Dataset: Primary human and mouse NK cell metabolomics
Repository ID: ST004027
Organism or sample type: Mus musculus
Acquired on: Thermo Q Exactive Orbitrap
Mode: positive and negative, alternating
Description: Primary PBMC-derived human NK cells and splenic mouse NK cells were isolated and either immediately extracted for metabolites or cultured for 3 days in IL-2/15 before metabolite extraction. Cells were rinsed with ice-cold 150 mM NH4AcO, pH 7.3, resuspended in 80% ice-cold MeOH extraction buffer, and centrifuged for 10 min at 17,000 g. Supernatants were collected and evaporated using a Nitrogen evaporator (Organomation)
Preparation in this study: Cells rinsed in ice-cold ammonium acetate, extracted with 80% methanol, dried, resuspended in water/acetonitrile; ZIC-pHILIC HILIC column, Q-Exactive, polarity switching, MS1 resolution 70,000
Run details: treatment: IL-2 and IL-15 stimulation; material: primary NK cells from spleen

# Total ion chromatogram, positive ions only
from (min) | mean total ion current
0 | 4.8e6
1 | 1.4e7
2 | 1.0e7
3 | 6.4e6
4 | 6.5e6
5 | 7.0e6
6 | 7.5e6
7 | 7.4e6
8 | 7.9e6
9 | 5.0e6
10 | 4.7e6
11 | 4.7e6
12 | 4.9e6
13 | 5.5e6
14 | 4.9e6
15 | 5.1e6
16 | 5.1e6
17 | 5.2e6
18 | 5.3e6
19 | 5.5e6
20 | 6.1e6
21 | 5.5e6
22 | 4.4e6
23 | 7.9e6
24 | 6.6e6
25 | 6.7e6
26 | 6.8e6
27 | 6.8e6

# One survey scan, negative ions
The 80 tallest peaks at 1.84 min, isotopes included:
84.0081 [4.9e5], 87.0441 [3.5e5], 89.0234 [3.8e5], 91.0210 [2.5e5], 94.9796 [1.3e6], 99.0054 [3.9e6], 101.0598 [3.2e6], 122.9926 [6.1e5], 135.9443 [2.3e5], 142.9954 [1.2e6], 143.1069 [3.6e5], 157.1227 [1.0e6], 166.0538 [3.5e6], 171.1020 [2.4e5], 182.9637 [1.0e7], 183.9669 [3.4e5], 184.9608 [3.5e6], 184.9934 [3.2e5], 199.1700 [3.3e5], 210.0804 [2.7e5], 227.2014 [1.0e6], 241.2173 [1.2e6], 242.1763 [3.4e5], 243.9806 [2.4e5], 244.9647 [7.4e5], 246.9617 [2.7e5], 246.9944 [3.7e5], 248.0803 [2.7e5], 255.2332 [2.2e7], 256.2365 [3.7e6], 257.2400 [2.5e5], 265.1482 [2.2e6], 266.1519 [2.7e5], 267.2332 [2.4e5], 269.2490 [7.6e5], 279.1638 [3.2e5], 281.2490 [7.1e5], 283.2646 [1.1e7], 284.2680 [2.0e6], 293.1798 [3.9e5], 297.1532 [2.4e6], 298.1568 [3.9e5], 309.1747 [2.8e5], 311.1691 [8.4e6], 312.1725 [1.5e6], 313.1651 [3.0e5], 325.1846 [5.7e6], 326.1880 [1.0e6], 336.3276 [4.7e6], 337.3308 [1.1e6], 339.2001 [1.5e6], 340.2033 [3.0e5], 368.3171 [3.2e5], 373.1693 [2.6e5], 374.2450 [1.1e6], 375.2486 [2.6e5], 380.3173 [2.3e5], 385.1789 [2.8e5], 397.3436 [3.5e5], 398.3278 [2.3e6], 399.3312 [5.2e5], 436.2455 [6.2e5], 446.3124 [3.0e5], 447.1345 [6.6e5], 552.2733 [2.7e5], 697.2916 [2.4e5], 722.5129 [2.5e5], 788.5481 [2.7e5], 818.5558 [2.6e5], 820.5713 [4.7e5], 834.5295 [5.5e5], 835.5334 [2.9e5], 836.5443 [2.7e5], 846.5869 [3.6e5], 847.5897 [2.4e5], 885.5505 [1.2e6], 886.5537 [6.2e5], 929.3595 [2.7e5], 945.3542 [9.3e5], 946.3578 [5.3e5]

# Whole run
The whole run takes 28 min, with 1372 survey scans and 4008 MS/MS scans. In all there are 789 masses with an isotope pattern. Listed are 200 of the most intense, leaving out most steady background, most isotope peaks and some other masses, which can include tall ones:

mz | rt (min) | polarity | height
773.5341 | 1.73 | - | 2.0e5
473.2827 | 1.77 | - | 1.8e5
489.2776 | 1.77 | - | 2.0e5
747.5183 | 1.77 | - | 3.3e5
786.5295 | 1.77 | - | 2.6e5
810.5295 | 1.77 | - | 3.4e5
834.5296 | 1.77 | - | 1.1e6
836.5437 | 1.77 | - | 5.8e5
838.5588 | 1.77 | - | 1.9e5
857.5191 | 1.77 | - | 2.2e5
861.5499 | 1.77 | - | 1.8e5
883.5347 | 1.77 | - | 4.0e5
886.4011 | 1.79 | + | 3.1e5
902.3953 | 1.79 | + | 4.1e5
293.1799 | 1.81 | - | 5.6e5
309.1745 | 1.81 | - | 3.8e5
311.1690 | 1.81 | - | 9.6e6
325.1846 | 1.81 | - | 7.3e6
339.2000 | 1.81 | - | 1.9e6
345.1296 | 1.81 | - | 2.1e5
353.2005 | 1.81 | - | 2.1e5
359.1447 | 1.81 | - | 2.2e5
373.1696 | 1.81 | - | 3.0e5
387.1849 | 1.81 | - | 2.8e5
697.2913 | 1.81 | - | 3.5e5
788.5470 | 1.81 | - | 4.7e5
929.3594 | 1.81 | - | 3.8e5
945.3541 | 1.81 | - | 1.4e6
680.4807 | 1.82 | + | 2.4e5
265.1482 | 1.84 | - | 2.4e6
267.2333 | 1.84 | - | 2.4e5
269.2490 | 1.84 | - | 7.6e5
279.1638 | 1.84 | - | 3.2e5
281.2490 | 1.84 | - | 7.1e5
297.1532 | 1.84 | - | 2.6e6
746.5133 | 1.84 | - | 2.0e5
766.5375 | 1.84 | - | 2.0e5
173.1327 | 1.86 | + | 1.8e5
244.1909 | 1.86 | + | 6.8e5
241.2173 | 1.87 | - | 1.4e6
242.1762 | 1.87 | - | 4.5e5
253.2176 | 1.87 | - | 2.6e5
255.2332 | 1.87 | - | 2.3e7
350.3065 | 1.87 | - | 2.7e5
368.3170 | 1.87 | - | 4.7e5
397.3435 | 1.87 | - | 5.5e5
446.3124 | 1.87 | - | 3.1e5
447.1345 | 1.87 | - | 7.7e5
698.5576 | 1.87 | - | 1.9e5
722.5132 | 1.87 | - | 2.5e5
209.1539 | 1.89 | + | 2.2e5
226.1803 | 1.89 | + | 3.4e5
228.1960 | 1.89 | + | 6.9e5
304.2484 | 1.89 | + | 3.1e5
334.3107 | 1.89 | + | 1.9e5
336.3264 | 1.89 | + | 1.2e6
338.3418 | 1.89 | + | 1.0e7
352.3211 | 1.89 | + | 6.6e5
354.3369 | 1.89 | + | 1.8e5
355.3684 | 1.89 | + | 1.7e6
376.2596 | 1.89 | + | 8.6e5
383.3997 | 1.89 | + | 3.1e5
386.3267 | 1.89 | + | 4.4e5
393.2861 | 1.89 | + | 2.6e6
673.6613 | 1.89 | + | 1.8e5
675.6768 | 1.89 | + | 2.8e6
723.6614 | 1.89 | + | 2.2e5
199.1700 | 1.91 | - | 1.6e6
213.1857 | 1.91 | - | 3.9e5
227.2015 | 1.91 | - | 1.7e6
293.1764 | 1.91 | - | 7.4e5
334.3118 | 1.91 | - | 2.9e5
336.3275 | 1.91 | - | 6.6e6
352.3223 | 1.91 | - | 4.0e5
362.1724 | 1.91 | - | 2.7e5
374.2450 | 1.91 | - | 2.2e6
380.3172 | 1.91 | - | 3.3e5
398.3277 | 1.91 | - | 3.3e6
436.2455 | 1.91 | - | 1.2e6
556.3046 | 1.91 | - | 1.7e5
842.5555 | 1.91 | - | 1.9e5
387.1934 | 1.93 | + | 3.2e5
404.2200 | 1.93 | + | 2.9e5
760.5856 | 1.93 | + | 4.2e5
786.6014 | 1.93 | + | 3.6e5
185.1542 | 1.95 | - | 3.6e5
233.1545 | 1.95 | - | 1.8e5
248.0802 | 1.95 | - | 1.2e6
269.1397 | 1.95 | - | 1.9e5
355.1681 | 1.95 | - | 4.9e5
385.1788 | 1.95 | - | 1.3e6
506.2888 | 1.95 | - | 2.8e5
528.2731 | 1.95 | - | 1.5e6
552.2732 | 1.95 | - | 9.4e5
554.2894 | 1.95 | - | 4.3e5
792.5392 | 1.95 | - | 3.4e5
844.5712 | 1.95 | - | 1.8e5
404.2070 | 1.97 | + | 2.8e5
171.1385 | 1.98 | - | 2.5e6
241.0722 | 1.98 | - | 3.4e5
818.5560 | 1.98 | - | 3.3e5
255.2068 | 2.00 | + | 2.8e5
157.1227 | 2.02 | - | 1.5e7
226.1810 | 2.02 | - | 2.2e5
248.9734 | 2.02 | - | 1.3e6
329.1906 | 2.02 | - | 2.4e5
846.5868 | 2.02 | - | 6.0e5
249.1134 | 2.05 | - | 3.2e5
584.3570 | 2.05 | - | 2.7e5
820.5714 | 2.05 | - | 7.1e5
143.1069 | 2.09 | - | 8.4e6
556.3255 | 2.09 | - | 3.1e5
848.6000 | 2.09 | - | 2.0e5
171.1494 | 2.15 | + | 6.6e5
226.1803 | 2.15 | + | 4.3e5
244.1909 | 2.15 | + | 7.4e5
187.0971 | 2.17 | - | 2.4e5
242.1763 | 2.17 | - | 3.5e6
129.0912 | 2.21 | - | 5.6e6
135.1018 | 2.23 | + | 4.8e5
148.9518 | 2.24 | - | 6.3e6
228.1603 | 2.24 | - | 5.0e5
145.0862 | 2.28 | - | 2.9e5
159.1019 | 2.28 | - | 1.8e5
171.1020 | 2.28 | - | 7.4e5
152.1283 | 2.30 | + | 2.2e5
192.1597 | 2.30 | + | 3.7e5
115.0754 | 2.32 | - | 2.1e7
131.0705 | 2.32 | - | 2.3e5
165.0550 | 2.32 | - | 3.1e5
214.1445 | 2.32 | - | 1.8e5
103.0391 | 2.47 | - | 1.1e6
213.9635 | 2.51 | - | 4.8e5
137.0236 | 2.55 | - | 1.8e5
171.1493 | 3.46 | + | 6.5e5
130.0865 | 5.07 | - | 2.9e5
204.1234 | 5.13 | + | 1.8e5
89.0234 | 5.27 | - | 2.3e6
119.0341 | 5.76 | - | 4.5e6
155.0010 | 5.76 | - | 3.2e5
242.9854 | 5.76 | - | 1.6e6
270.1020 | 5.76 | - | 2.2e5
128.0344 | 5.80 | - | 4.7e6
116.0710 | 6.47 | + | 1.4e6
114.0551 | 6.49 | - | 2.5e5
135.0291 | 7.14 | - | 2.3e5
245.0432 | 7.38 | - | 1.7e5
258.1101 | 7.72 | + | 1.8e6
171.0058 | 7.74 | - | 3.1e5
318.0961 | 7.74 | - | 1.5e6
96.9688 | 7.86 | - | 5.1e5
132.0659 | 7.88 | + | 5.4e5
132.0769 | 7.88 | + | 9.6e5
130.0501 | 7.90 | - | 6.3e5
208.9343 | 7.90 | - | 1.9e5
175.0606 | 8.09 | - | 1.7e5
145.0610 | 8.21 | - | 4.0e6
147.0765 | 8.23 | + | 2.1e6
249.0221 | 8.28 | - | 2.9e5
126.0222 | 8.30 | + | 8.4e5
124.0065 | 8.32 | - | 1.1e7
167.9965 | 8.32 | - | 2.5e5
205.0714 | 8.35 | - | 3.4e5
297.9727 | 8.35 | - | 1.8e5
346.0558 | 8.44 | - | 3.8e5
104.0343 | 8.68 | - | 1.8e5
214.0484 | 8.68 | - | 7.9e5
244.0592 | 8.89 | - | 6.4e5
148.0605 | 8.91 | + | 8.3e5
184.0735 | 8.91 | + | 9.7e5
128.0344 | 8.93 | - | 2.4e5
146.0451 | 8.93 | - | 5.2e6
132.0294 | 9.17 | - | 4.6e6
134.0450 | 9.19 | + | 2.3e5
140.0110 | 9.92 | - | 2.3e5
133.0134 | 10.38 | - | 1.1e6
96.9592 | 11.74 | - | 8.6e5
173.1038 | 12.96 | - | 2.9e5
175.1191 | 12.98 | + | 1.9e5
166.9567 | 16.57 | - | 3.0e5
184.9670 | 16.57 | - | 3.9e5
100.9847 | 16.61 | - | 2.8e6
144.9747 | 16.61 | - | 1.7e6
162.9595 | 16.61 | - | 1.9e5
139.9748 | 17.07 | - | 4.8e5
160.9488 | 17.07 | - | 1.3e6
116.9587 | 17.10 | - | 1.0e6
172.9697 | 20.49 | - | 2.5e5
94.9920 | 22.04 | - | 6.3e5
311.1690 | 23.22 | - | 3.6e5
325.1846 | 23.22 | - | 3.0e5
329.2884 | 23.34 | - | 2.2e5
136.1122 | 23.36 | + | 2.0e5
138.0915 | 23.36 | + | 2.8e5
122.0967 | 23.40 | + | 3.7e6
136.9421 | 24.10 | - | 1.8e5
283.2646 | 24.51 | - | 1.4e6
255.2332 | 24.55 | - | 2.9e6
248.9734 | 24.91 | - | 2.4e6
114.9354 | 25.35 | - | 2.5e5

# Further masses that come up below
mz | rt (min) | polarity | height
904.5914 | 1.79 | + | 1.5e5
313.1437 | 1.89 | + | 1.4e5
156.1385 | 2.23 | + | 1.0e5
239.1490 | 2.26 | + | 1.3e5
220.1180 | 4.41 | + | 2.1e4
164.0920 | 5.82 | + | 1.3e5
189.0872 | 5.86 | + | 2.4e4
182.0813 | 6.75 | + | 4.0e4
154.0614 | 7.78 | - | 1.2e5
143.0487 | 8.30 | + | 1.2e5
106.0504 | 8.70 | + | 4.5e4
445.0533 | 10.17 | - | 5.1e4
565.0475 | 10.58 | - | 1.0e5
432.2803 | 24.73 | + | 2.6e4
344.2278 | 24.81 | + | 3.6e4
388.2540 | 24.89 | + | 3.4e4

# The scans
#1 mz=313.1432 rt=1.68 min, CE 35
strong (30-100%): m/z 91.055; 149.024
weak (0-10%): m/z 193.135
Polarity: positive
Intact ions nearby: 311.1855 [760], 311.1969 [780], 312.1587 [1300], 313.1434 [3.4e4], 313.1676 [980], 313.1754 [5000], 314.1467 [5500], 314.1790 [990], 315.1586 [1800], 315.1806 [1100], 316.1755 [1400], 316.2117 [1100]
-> Likely Benzyl butyl phthalate, CCCCOC(=O)c1ccccc1C(=O)OCc1ccccc1 or a close isomer (C19H20O4, [M+H]+). Confidence 0.86.

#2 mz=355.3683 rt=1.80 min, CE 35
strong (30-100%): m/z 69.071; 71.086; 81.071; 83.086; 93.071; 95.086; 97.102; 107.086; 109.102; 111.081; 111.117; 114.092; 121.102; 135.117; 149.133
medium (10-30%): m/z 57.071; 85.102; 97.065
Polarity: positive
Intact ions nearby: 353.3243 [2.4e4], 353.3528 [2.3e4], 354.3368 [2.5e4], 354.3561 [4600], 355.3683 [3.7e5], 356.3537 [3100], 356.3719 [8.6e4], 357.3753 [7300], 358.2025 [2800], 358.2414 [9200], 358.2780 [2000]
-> Tentatively the lipid FA 22:1 amide (C22H43NO, [M+NH4]+). Confidence 0.60.

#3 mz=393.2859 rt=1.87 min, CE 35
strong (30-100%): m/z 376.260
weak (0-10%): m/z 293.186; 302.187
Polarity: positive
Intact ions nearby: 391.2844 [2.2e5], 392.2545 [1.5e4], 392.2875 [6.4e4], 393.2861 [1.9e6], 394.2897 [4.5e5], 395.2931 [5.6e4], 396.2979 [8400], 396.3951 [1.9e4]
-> Losses from the precursor: NH3 to 376.260. Tentatively CC(C)(C)C(=O)Nc1cc(NC(=O)C(C)(C)C)cc(NC(=O)C(C)(C)C)c1 (C21H33N3O3, [M+NH4]+). Confidence 0.65.
Possible structures for C21H33N3O3 [M+NH4]+ (probability): CC(C)(C)C(=O)Nc1cc(NC(=O)C(C)(C)C)cc(NC(=O)C(C)(C)C)c1, p=65%; N-[3,5-bis(2-methylbutanoylamino)phenyl]-2-methylbutanamide, CCC(C)C(=O)Nc1cc(NC(=O)C(C)CC)cc(NC(=O)C(C)CC)c1, p=5%; none of these, p=30%

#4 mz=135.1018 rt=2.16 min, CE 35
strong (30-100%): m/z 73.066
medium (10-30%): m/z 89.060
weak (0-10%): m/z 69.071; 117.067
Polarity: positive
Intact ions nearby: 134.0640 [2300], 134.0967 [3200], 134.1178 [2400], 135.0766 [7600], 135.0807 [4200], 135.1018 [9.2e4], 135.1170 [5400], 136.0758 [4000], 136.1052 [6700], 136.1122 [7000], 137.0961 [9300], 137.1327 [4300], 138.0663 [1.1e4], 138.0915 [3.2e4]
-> Losses from the precursor: C2H6O to 89.060. [M+H]+ of C6H14O3; a weak lead is 2-(2-Ethoxyethoxy)ethanol, CCOCCOCCO or something close to it. Confidence 0.52.
Possible structures for C6H14O3 [M+H]+ (probability): 2-(2-Ethoxyethoxy)ethanol, CCOCCOCCO, p=47%; none of these, p=53%

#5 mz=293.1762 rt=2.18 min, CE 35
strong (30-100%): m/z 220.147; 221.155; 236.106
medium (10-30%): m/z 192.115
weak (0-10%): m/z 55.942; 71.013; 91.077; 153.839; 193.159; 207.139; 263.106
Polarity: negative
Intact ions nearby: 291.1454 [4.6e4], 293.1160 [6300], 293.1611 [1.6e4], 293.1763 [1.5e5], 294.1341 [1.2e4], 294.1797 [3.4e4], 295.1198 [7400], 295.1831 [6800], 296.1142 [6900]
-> [M-H]- of C17H26O4; a weak lead is CC(C)(C)C1=CC(O)(CCC(=O)O)C=C(C(C)(C)C)C1=O or something close to it. Confidence 0.51.
Possible structures for C17H26O4 [M-H]- (probability): CC(C)(C)C1=CC(O)(CCC(=O)O)C=C(C(C)(C)C)C1=O, p=34%; 2-(3,5-ditert-butyl-4-hydroxyphenoxy)propanoic acid, CC(Oc1cc(C(C)(C)C)c(O)c(C(C)(C)C)c1)C(=O)O, p=10%; none of these, p=56%

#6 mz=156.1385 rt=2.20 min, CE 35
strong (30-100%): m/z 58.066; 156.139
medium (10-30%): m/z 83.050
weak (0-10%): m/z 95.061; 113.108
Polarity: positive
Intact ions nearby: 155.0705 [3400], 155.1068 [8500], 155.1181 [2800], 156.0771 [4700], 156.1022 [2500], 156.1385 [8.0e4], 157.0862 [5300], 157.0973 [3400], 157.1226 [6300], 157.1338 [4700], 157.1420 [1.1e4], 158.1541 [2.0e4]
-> Likely Triacetonamine, CC1(C)CC(=O)CC(C)(C)N1 (C9H17NO, [M+H]+). Confidence 0.84.
Possible structures for C9H17NO [M+H]+ (probability): Triacetonamine, CC1(C)CC(=O)CC(C)(C)N1, p=84%; none of these, p=16%

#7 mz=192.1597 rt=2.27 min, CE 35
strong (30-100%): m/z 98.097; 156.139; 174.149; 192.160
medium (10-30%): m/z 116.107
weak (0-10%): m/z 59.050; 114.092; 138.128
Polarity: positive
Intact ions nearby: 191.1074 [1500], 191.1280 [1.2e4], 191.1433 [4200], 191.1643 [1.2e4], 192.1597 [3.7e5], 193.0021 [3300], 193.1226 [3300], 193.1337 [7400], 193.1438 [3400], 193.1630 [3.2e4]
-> Level 2: Triisopropanolamine | C9H21NO3 | [M+H]+ | CC(O)CN(CC(C)O)CC(C)O

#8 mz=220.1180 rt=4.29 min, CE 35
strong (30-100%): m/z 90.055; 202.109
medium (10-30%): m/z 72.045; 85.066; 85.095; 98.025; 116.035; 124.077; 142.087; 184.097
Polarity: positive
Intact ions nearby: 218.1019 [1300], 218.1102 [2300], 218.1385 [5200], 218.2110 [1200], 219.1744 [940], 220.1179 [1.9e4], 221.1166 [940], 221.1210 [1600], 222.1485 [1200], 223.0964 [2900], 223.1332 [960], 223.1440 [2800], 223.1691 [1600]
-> [M+H]+, C9H17NO5, CC(C)(CO)C(O)C(=O)NCCC(=O)O, pantothenic acid [level 2]

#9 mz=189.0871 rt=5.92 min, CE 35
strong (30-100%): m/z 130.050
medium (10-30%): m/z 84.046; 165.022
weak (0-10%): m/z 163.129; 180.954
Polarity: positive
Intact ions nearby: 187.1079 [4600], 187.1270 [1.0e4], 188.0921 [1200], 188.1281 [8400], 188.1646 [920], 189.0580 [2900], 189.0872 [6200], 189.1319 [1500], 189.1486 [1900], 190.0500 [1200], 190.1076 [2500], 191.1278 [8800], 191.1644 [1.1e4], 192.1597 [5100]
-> Likely Aceglutamide, CC(=O)NC(CCC(N)=O)C(=O)O or a close isomer (C7H12N2O4, [M+H]+). Confidence 0.83. The spectrum may be mixed.
Possible structures for C7H12N2O4 [M+H]+ (probability): Aceglutamide, CC(=O)NC(CCC(N)=O)C(=O)O, p=48%; none of these, p=52%

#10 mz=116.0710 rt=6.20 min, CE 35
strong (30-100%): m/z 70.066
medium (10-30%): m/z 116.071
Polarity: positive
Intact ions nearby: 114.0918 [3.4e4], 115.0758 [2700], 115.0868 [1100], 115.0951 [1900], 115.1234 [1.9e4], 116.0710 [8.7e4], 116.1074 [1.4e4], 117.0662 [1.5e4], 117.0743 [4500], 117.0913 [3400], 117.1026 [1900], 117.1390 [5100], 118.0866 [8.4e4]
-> Proline, O=C(O)C1CCCN1; C5H9NO2, [M+H]+. No standard was run. Confidence 0.96. Likely class: Carboxylic acids and derivatives.
Possible structures for C5H9NO2 [M+H]+ (probability): Proline, O=C(O)C1CCCN1, p=96%; none of these, p=4%

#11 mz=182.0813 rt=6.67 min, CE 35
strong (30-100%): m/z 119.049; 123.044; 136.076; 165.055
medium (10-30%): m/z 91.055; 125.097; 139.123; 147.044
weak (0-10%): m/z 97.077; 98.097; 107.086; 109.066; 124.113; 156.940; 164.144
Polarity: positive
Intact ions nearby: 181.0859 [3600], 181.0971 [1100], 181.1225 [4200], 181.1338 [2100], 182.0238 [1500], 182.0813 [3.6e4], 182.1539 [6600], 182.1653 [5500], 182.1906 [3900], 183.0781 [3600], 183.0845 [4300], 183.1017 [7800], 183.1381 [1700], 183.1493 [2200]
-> [M+H]+, C9H11NO3, Oc1ccc(CC(N)C(=O)O)cc1, Tyrosine [level 2]

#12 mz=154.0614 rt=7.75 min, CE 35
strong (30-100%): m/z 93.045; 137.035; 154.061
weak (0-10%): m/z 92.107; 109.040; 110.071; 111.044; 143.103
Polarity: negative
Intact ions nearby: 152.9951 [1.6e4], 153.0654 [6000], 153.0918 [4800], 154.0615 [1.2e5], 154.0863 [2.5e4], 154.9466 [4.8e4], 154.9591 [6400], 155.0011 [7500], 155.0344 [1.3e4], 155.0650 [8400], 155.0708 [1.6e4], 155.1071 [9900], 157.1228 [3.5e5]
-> Losses from the precursor: NH3 to 137.035, CO2 to 110.071, CH3NO to 109.040. Likely histidine, NC(Cc1c[nH]cn1)C(=O)O (C6H9N3O2, [M-H]-). Confidence 0.74.
Possible structures for C6H9N3O2 [M-H]- (probability): histidine, NC(Cc1c[nH]cn1)C(=O)O, p=74%; NC(Cc1cn2n1C2)C(=O)O, p=10%; none of these, p=16%

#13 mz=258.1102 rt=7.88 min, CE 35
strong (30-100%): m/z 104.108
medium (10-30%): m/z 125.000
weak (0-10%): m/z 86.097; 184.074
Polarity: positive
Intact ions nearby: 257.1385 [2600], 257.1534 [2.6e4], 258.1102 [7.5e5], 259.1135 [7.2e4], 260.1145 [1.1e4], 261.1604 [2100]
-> Level 2: Glycero-3-phosphocholine | C8H21NO6P | [M]+ | C[N+](C)(C)CCOP(=O)(O)OCC(O)CO

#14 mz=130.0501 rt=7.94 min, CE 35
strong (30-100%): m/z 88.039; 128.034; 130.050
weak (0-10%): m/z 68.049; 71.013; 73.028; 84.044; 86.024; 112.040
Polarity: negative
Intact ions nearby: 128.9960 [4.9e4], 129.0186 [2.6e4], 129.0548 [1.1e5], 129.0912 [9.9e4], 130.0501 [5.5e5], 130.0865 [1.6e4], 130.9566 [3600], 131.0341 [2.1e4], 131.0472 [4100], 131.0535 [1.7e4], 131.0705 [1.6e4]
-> Tentative: 4-hydroxyproline (C5H9NO3, [M-H]-), O=C(O)C1CC(O)CN1, or a close isomer.

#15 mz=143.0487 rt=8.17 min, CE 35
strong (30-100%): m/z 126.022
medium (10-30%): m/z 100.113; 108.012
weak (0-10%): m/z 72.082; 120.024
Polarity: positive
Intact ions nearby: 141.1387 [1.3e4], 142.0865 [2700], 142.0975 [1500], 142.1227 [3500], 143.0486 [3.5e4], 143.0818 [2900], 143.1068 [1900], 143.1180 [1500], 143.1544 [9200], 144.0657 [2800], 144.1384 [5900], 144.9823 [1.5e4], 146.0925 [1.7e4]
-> Losses from the precursor: NH3 to 126.022, H2O + NH3 to 108.012. Likely Taurine, NCCS(=O)(=O)O (C2H7NO3S, [M+NH4]+). Confidence 0.75.
Possible structures for C2H7NO3S [M+NH4]+ (probability): Taurine, NCCS(=O)(=O)O, p=75%; none of these, p=25%

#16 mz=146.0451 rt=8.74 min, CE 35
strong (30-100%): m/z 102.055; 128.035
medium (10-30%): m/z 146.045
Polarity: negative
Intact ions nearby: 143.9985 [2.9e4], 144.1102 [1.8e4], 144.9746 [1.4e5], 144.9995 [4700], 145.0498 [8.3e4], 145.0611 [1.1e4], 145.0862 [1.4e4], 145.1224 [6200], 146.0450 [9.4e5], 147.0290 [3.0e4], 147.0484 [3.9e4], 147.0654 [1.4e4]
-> Losses from the precursor: H2O to 128.035, CO2 to 102.055. Tentatively glutamic acid, NC(CCC(=O)O)C(=O)O (C5H9NO4, [M-H]-). Confidence 0.64. Likely class: Carboxylic acids and derivatives.
Possible structures for C5H9NO4 [M-H]- (probability): glutamic acid, NC(CCC(=O)O)C(=O)O, p=64%; none of these, p=36%

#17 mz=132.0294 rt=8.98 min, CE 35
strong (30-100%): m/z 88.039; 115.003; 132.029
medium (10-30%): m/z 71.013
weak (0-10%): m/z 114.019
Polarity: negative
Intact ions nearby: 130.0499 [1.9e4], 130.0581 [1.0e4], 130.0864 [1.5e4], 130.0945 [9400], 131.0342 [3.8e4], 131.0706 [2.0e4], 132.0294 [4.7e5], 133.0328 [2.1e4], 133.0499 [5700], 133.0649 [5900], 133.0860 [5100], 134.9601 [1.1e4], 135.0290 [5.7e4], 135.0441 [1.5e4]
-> Losses from the precursor: NH3 to 115.003, CO2 to 88.039. Likely Aspartic acid, NC(CC(=O)O)C(=O)O or a close isomer (C4H7NO4, [M-H]-). Confidence 0.83.
Possible structures for C4H7NO4 [M-H]- (probability): Aspartic acid, NC(CC(=O)O)C(=O)O, p=41%; none of these, p=59%

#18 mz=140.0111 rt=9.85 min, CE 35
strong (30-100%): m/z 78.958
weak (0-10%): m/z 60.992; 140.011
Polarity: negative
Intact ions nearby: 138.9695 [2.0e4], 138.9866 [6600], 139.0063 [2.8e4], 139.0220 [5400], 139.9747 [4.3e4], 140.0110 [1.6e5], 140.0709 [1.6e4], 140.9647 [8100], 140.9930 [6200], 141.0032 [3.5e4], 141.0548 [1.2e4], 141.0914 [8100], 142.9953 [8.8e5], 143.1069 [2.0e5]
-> Likely Ethanolamine phosphate, NCCOP(=O)(O)O (C2H8NO4P, [M-H]-). A better scan would help confirm this. Confidence 0.79.
Possible structures for C2H8NO4P [M-H]- (probability): Ethanolamine phosphate, NCCOP(=O)(O)O, p=79%; none of these, p=21%

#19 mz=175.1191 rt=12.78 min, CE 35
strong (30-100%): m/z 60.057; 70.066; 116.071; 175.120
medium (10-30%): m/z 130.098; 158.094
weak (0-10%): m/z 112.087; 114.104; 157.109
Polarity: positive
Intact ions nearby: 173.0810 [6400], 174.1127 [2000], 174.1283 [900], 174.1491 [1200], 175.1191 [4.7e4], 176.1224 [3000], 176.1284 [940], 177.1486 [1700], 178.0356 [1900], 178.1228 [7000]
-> Neutral formula C6H14N4O2 ([M+H]+); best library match Arginine, SMILES C(CCC(N)C(=O)O)NC(=N)N.

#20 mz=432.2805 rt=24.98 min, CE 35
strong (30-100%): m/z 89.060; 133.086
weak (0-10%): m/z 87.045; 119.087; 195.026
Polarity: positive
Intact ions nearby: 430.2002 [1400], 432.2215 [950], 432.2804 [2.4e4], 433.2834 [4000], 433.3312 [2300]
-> Likely Nonaethylene glycol, OCCOCCOCCOCCOCCOCCOCCOCCOCCO (C18H38O10, [M+NH4]+). Confidence 0.85.
Possible structures for C18H38O10 [M+NH4]+ (probability): Nonaethylene glycol, OCCOCCOCCOCCOCCOCCOCCOCCOCCO, p=85%; none of these, p=15%

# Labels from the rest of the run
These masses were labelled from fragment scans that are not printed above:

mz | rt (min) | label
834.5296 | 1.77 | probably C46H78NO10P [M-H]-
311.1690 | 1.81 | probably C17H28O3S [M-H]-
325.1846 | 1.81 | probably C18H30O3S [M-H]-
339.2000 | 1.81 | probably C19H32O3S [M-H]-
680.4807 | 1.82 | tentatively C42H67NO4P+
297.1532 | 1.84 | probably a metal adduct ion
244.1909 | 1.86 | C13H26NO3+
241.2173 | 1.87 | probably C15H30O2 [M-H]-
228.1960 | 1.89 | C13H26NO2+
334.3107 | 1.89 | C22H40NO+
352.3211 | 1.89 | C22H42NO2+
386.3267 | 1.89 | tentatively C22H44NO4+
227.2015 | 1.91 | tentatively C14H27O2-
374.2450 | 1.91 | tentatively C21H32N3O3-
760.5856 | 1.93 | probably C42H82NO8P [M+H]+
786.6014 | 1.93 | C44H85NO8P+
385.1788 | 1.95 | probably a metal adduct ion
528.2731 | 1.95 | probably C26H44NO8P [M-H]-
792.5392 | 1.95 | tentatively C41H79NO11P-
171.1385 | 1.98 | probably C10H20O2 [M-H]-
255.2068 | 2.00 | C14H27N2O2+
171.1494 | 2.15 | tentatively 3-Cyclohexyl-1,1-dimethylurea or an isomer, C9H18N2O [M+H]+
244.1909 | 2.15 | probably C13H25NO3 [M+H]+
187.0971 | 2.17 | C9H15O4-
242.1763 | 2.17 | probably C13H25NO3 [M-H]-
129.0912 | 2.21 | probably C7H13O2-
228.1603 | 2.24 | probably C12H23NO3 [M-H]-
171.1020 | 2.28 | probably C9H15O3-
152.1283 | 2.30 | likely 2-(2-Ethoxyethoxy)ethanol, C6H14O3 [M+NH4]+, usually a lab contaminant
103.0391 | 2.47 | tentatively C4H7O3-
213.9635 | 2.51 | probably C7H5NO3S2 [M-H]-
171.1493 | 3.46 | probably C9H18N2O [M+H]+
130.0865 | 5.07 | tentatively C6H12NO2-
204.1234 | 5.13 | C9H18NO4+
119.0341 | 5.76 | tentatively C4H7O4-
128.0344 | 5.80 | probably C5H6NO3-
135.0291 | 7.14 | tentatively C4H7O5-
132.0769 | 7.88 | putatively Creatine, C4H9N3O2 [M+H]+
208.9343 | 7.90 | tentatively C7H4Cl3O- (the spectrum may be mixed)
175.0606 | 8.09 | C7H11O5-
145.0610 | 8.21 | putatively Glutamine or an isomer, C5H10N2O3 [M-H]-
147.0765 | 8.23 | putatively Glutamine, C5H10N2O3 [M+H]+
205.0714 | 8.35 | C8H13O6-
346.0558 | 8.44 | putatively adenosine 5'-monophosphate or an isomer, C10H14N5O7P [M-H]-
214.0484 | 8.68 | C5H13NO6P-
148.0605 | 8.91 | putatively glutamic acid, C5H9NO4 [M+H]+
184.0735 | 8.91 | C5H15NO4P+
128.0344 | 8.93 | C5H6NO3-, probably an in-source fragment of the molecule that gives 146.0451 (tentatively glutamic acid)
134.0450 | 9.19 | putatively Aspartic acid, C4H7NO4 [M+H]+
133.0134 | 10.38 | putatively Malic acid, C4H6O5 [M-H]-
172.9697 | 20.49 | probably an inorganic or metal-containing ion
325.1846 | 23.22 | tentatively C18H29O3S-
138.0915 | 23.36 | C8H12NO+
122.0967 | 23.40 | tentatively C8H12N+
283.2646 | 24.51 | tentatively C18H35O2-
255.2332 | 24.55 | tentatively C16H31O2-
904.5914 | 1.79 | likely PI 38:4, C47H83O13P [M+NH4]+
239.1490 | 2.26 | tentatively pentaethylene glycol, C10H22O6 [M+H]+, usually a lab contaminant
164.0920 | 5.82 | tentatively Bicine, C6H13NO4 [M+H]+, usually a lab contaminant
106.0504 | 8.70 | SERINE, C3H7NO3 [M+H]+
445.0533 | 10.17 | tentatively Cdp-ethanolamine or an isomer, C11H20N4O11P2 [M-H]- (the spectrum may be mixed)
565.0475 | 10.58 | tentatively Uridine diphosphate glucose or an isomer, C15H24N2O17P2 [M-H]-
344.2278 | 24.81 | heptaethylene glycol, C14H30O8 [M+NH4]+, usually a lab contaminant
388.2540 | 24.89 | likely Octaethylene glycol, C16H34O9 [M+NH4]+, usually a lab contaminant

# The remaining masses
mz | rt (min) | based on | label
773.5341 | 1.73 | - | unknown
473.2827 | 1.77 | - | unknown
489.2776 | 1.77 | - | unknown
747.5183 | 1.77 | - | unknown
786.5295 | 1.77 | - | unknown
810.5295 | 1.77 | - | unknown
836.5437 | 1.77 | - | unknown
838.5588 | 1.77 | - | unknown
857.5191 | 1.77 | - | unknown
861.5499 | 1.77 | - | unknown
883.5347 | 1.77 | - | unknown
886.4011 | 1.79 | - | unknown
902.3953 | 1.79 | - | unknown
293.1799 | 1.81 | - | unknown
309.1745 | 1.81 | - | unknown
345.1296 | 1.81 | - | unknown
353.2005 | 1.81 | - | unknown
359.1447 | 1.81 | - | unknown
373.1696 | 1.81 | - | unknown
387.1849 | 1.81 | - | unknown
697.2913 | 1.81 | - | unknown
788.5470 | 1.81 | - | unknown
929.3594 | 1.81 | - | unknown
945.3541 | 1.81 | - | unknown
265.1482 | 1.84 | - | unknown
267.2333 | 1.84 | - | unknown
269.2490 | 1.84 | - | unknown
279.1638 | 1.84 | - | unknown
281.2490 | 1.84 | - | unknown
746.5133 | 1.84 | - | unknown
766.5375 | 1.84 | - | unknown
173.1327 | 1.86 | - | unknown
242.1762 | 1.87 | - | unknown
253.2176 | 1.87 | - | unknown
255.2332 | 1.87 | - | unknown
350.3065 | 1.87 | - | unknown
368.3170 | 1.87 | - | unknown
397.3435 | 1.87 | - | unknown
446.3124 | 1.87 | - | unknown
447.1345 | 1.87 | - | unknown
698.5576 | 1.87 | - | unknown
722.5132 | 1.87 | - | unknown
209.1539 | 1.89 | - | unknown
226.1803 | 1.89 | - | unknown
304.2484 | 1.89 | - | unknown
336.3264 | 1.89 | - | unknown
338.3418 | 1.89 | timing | probably [M+H]+ of the molecule that gives 355.3684 (tentatively FA 22:1 amide), usually a lab contaminant
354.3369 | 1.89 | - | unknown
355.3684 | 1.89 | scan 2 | tentatively FA 22:1 amide, C22H43NO [M+NH4]+, usually a lab contaminant
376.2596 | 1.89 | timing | probably [M+H]+ of the molecule that gives 393.2861 (C21H33N3O3), usually a lab contaminant
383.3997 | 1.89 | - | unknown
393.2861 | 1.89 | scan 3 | tentatively CC(C)(C)C(=O)Nc1cc(NC(=O)C(C)(C)C)cc(NC(=O)C(C)(C)C)c1, C21H33N3O3 [M+NH4]+, usually a lab contaminant
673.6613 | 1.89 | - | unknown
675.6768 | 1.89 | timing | probably [2M+H]+ of the molecule that gives 355.3684 (tentatively FA 22:1 amide), usually a lab contaminant
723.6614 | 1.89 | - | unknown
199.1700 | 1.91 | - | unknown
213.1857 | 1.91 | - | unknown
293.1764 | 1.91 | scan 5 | tentatively CC(C)(C)C1=CC(O)(CCC(=O)O)C=C(C(C)(C)C)C1=O or an isomer, C17H26O4 [M-H]-, usually a lab contaminant
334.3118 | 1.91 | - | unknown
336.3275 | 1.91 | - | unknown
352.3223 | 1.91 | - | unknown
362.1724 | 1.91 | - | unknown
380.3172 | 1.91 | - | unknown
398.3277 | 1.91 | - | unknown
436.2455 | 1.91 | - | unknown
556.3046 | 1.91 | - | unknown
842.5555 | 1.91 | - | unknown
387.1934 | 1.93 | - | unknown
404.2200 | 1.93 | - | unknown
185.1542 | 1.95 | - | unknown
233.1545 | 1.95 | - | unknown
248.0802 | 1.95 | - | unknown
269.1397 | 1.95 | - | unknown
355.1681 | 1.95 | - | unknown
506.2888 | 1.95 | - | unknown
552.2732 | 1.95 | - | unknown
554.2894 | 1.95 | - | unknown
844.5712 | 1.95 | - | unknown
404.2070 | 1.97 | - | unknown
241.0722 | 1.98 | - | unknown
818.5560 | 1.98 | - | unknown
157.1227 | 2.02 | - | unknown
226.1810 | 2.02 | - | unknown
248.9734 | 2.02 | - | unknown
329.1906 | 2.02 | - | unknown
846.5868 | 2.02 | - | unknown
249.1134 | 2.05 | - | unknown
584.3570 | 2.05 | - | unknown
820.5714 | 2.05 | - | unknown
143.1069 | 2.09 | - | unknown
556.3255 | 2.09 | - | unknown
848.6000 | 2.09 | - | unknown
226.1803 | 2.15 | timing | probably [M+H-H2O]+ of the molecule that gives 244.1909 (C13H25NO3)
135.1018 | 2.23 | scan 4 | tentatively 2-(2-Ethoxyethoxy)ethanol or an isomer, C6H14O3 [M+H]+, usually a lab contaminant
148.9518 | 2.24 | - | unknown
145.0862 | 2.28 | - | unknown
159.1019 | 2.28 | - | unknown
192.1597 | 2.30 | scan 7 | putatively Triisopropanolamine, C9H21NO3 [M+H]+, usually a lab contaminant
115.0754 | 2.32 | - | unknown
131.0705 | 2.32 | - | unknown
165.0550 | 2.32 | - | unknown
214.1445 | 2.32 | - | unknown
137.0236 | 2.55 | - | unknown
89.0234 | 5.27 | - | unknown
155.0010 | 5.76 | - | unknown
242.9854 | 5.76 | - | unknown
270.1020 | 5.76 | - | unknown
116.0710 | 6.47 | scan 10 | Proline, C5H9NO2 [M+H]+
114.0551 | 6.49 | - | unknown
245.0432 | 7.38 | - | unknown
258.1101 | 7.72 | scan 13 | putatively Glycero-3-phosphocholine, C8H21NO6P [M]+
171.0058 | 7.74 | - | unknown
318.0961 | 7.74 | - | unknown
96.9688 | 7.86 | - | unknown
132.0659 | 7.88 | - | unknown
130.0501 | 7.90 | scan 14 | tentatively 4-hydroxyproline or an isomer, C5H9NO3 [M-H]-
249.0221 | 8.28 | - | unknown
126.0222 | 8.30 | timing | probably [M+H]+ of the molecule that gives 143.0487 (likely Taurine)
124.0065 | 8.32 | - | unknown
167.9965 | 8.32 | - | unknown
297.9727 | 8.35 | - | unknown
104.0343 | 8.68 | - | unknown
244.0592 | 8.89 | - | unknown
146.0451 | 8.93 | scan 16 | tentatively glutamic acid, C5H9NO4 [M-H]-
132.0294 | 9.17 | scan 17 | likely Aspartic acid or an isomer, C4H7NO4 [M-H]-
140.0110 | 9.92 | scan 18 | likely Ethanolamine phosphate, C2H8NO4P [M-H]-
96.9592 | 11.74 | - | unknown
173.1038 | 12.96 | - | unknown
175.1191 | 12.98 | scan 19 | putatively Arginine, C6H14N4O2 [M+H]+
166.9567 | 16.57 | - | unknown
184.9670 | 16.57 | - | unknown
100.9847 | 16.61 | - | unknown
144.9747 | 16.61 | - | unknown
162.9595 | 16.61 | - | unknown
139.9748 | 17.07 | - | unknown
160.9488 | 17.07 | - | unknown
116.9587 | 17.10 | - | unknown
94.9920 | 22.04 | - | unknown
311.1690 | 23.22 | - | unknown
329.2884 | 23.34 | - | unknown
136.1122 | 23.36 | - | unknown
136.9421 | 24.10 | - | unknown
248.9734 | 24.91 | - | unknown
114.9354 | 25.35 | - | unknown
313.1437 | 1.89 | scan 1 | likely Benzyl butyl phthalate or an isomer, C19H20O4 [M+H]+, usually a lab contaminant
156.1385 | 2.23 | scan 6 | likely Triacetonamine, C9H17NO [M+H]+, usually a lab contaminant
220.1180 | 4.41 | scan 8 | putatively pantothenic acid, C9H17NO5 [M+H]+
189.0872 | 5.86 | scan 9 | likely Aceglutamide or an isomer, C7H12N2O4 [M+H]+ (the spectrum may be mixed)
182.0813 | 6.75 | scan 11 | putatively Tyrosine, C9H11NO3 [M+H]+
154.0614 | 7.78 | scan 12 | likely histidine, C6H9N3O2 [M-H]-
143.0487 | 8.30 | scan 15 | likely Taurine, C2H7NO3S [M+NH4]+
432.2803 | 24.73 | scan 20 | likely Nonaethylene glycol, C18H38O10 [M+NH4]+, usually a lab contaminant

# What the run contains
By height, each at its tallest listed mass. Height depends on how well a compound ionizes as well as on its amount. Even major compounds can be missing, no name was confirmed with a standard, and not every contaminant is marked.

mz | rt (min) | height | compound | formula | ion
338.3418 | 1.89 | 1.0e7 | tentatively FA 22:1 amide, usually a lab contaminant | C22H43NO | probably [M+H]+
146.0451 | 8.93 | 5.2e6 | tentatively glutamic acid | C5H9NO4 | [M-H]-
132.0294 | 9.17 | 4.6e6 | likely Aspartic acid or an isomer | C4H7NO4 | [M-H]-
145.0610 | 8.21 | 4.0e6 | putatively Glutamine or an isomer | C5H10N2O3 | [M-H]-
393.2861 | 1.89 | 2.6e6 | tentatively CC(C)(C)C(=O)Nc1cc(NC(=O)C(C)(C)C)cc(NC(=O)C(C)(C)C)c1, usually a lab contaminant | C21H33N3O3 | [M+NH4]+
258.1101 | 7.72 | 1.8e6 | putatively Glycero-3-phosphocholine | C8H21NO6P | [M]+
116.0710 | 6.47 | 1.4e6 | Proline | C5H9NO2 | [M+H]+
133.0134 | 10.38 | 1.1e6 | putatively Malic acid | C4H6O5 | [M-H]-
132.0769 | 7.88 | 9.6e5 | putatively Creatine | C4H9N3O2 | [M+H]+
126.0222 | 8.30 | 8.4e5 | likely Taurine | C2H7NO3S | probably [M+H]+
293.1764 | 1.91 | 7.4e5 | tentatively CC(C)(C)C1=CC(O)(CCC(=O)O)C=C(C(C)(C)C)C1=O or an isomer, usually a lab contaminant | C17H26O4 | [M-H]-
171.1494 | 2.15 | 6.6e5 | tentatively 3-Cyclohexyl-1,1-dimethylurea or an isomer | C9H18N2O | [M+H]+
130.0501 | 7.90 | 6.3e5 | tentatively 4-hydroxyproline or an isomer | C5H9NO3 | [M-H]-
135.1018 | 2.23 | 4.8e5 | tentatively 2-(2-Ethoxyethoxy)ethanol or an isomer, usually a lab contaminant | C6H14O3 | [M+H]+
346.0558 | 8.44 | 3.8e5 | putatively adenosine 5'-monophosphate or an isomer | C10H14N5O7P | [M-H]-
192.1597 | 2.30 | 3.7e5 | putatively Triisopropanolamine, usually a lab contaminant | C9H21NO3 | [M+H]+
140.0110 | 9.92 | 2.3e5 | likely Ethanolamine phosphate | C2H8NO4P | [M-H]-
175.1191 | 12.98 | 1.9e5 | putatively Arginine | C6H14N4O2 | [M+H]+
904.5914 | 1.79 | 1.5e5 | likely PI 38:4 | C47H83O13P | [M+NH4]+
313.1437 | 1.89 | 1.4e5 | likely Benzyl butyl phthalate or an isomer, usually a lab contaminant | C19H20O4 | [M+H]+
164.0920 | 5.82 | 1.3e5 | tentatively Bicine, usually a lab contaminant | C6H13NO4 | [M+H]+
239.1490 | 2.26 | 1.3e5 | tentatively pentaethylene glycol, usually a lab contaminant | C10H22O6 | [M+H]+
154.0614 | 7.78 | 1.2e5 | likely histidine | C6H9N3O2 | [M-H]-
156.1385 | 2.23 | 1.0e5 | likely Triacetonamine, usually a lab contaminant | C9H17NO | [M+H]+
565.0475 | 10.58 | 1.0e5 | tentatively Uridine diphosphate glucose or an isomer | C15H24N2O17P2 | [M-H]-
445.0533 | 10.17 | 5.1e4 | tentatively Cdp-ethanolamine or an isomer (the spectrum may be mixed) | C11H20N4O11P2 | [M-H]-
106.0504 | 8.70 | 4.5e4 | SERINE | C3H7NO3 | [M+H]+
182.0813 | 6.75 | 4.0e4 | putatively Tyrosine | C9H11NO3 | [M+H]+
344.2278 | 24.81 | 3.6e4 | heptaethylene glycol, usually a lab contaminant | C14H30O8 | [M+NH4]+
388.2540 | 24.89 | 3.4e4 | likely Octaethylene glycol, usually a lab contaminant | C16H34O9 | [M+NH4]+
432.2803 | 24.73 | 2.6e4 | likely Nonaethylene glycol, usually a lab contaminant | C18H38O10 | [M+NH4]+
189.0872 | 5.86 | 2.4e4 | likely Aceglutamide or an isomer (the spectrum may be mixed) | C7H12N2O4 | [M+H]+
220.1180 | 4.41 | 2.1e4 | putatively pantothenic acid | C9H17NO5 | [M+H]+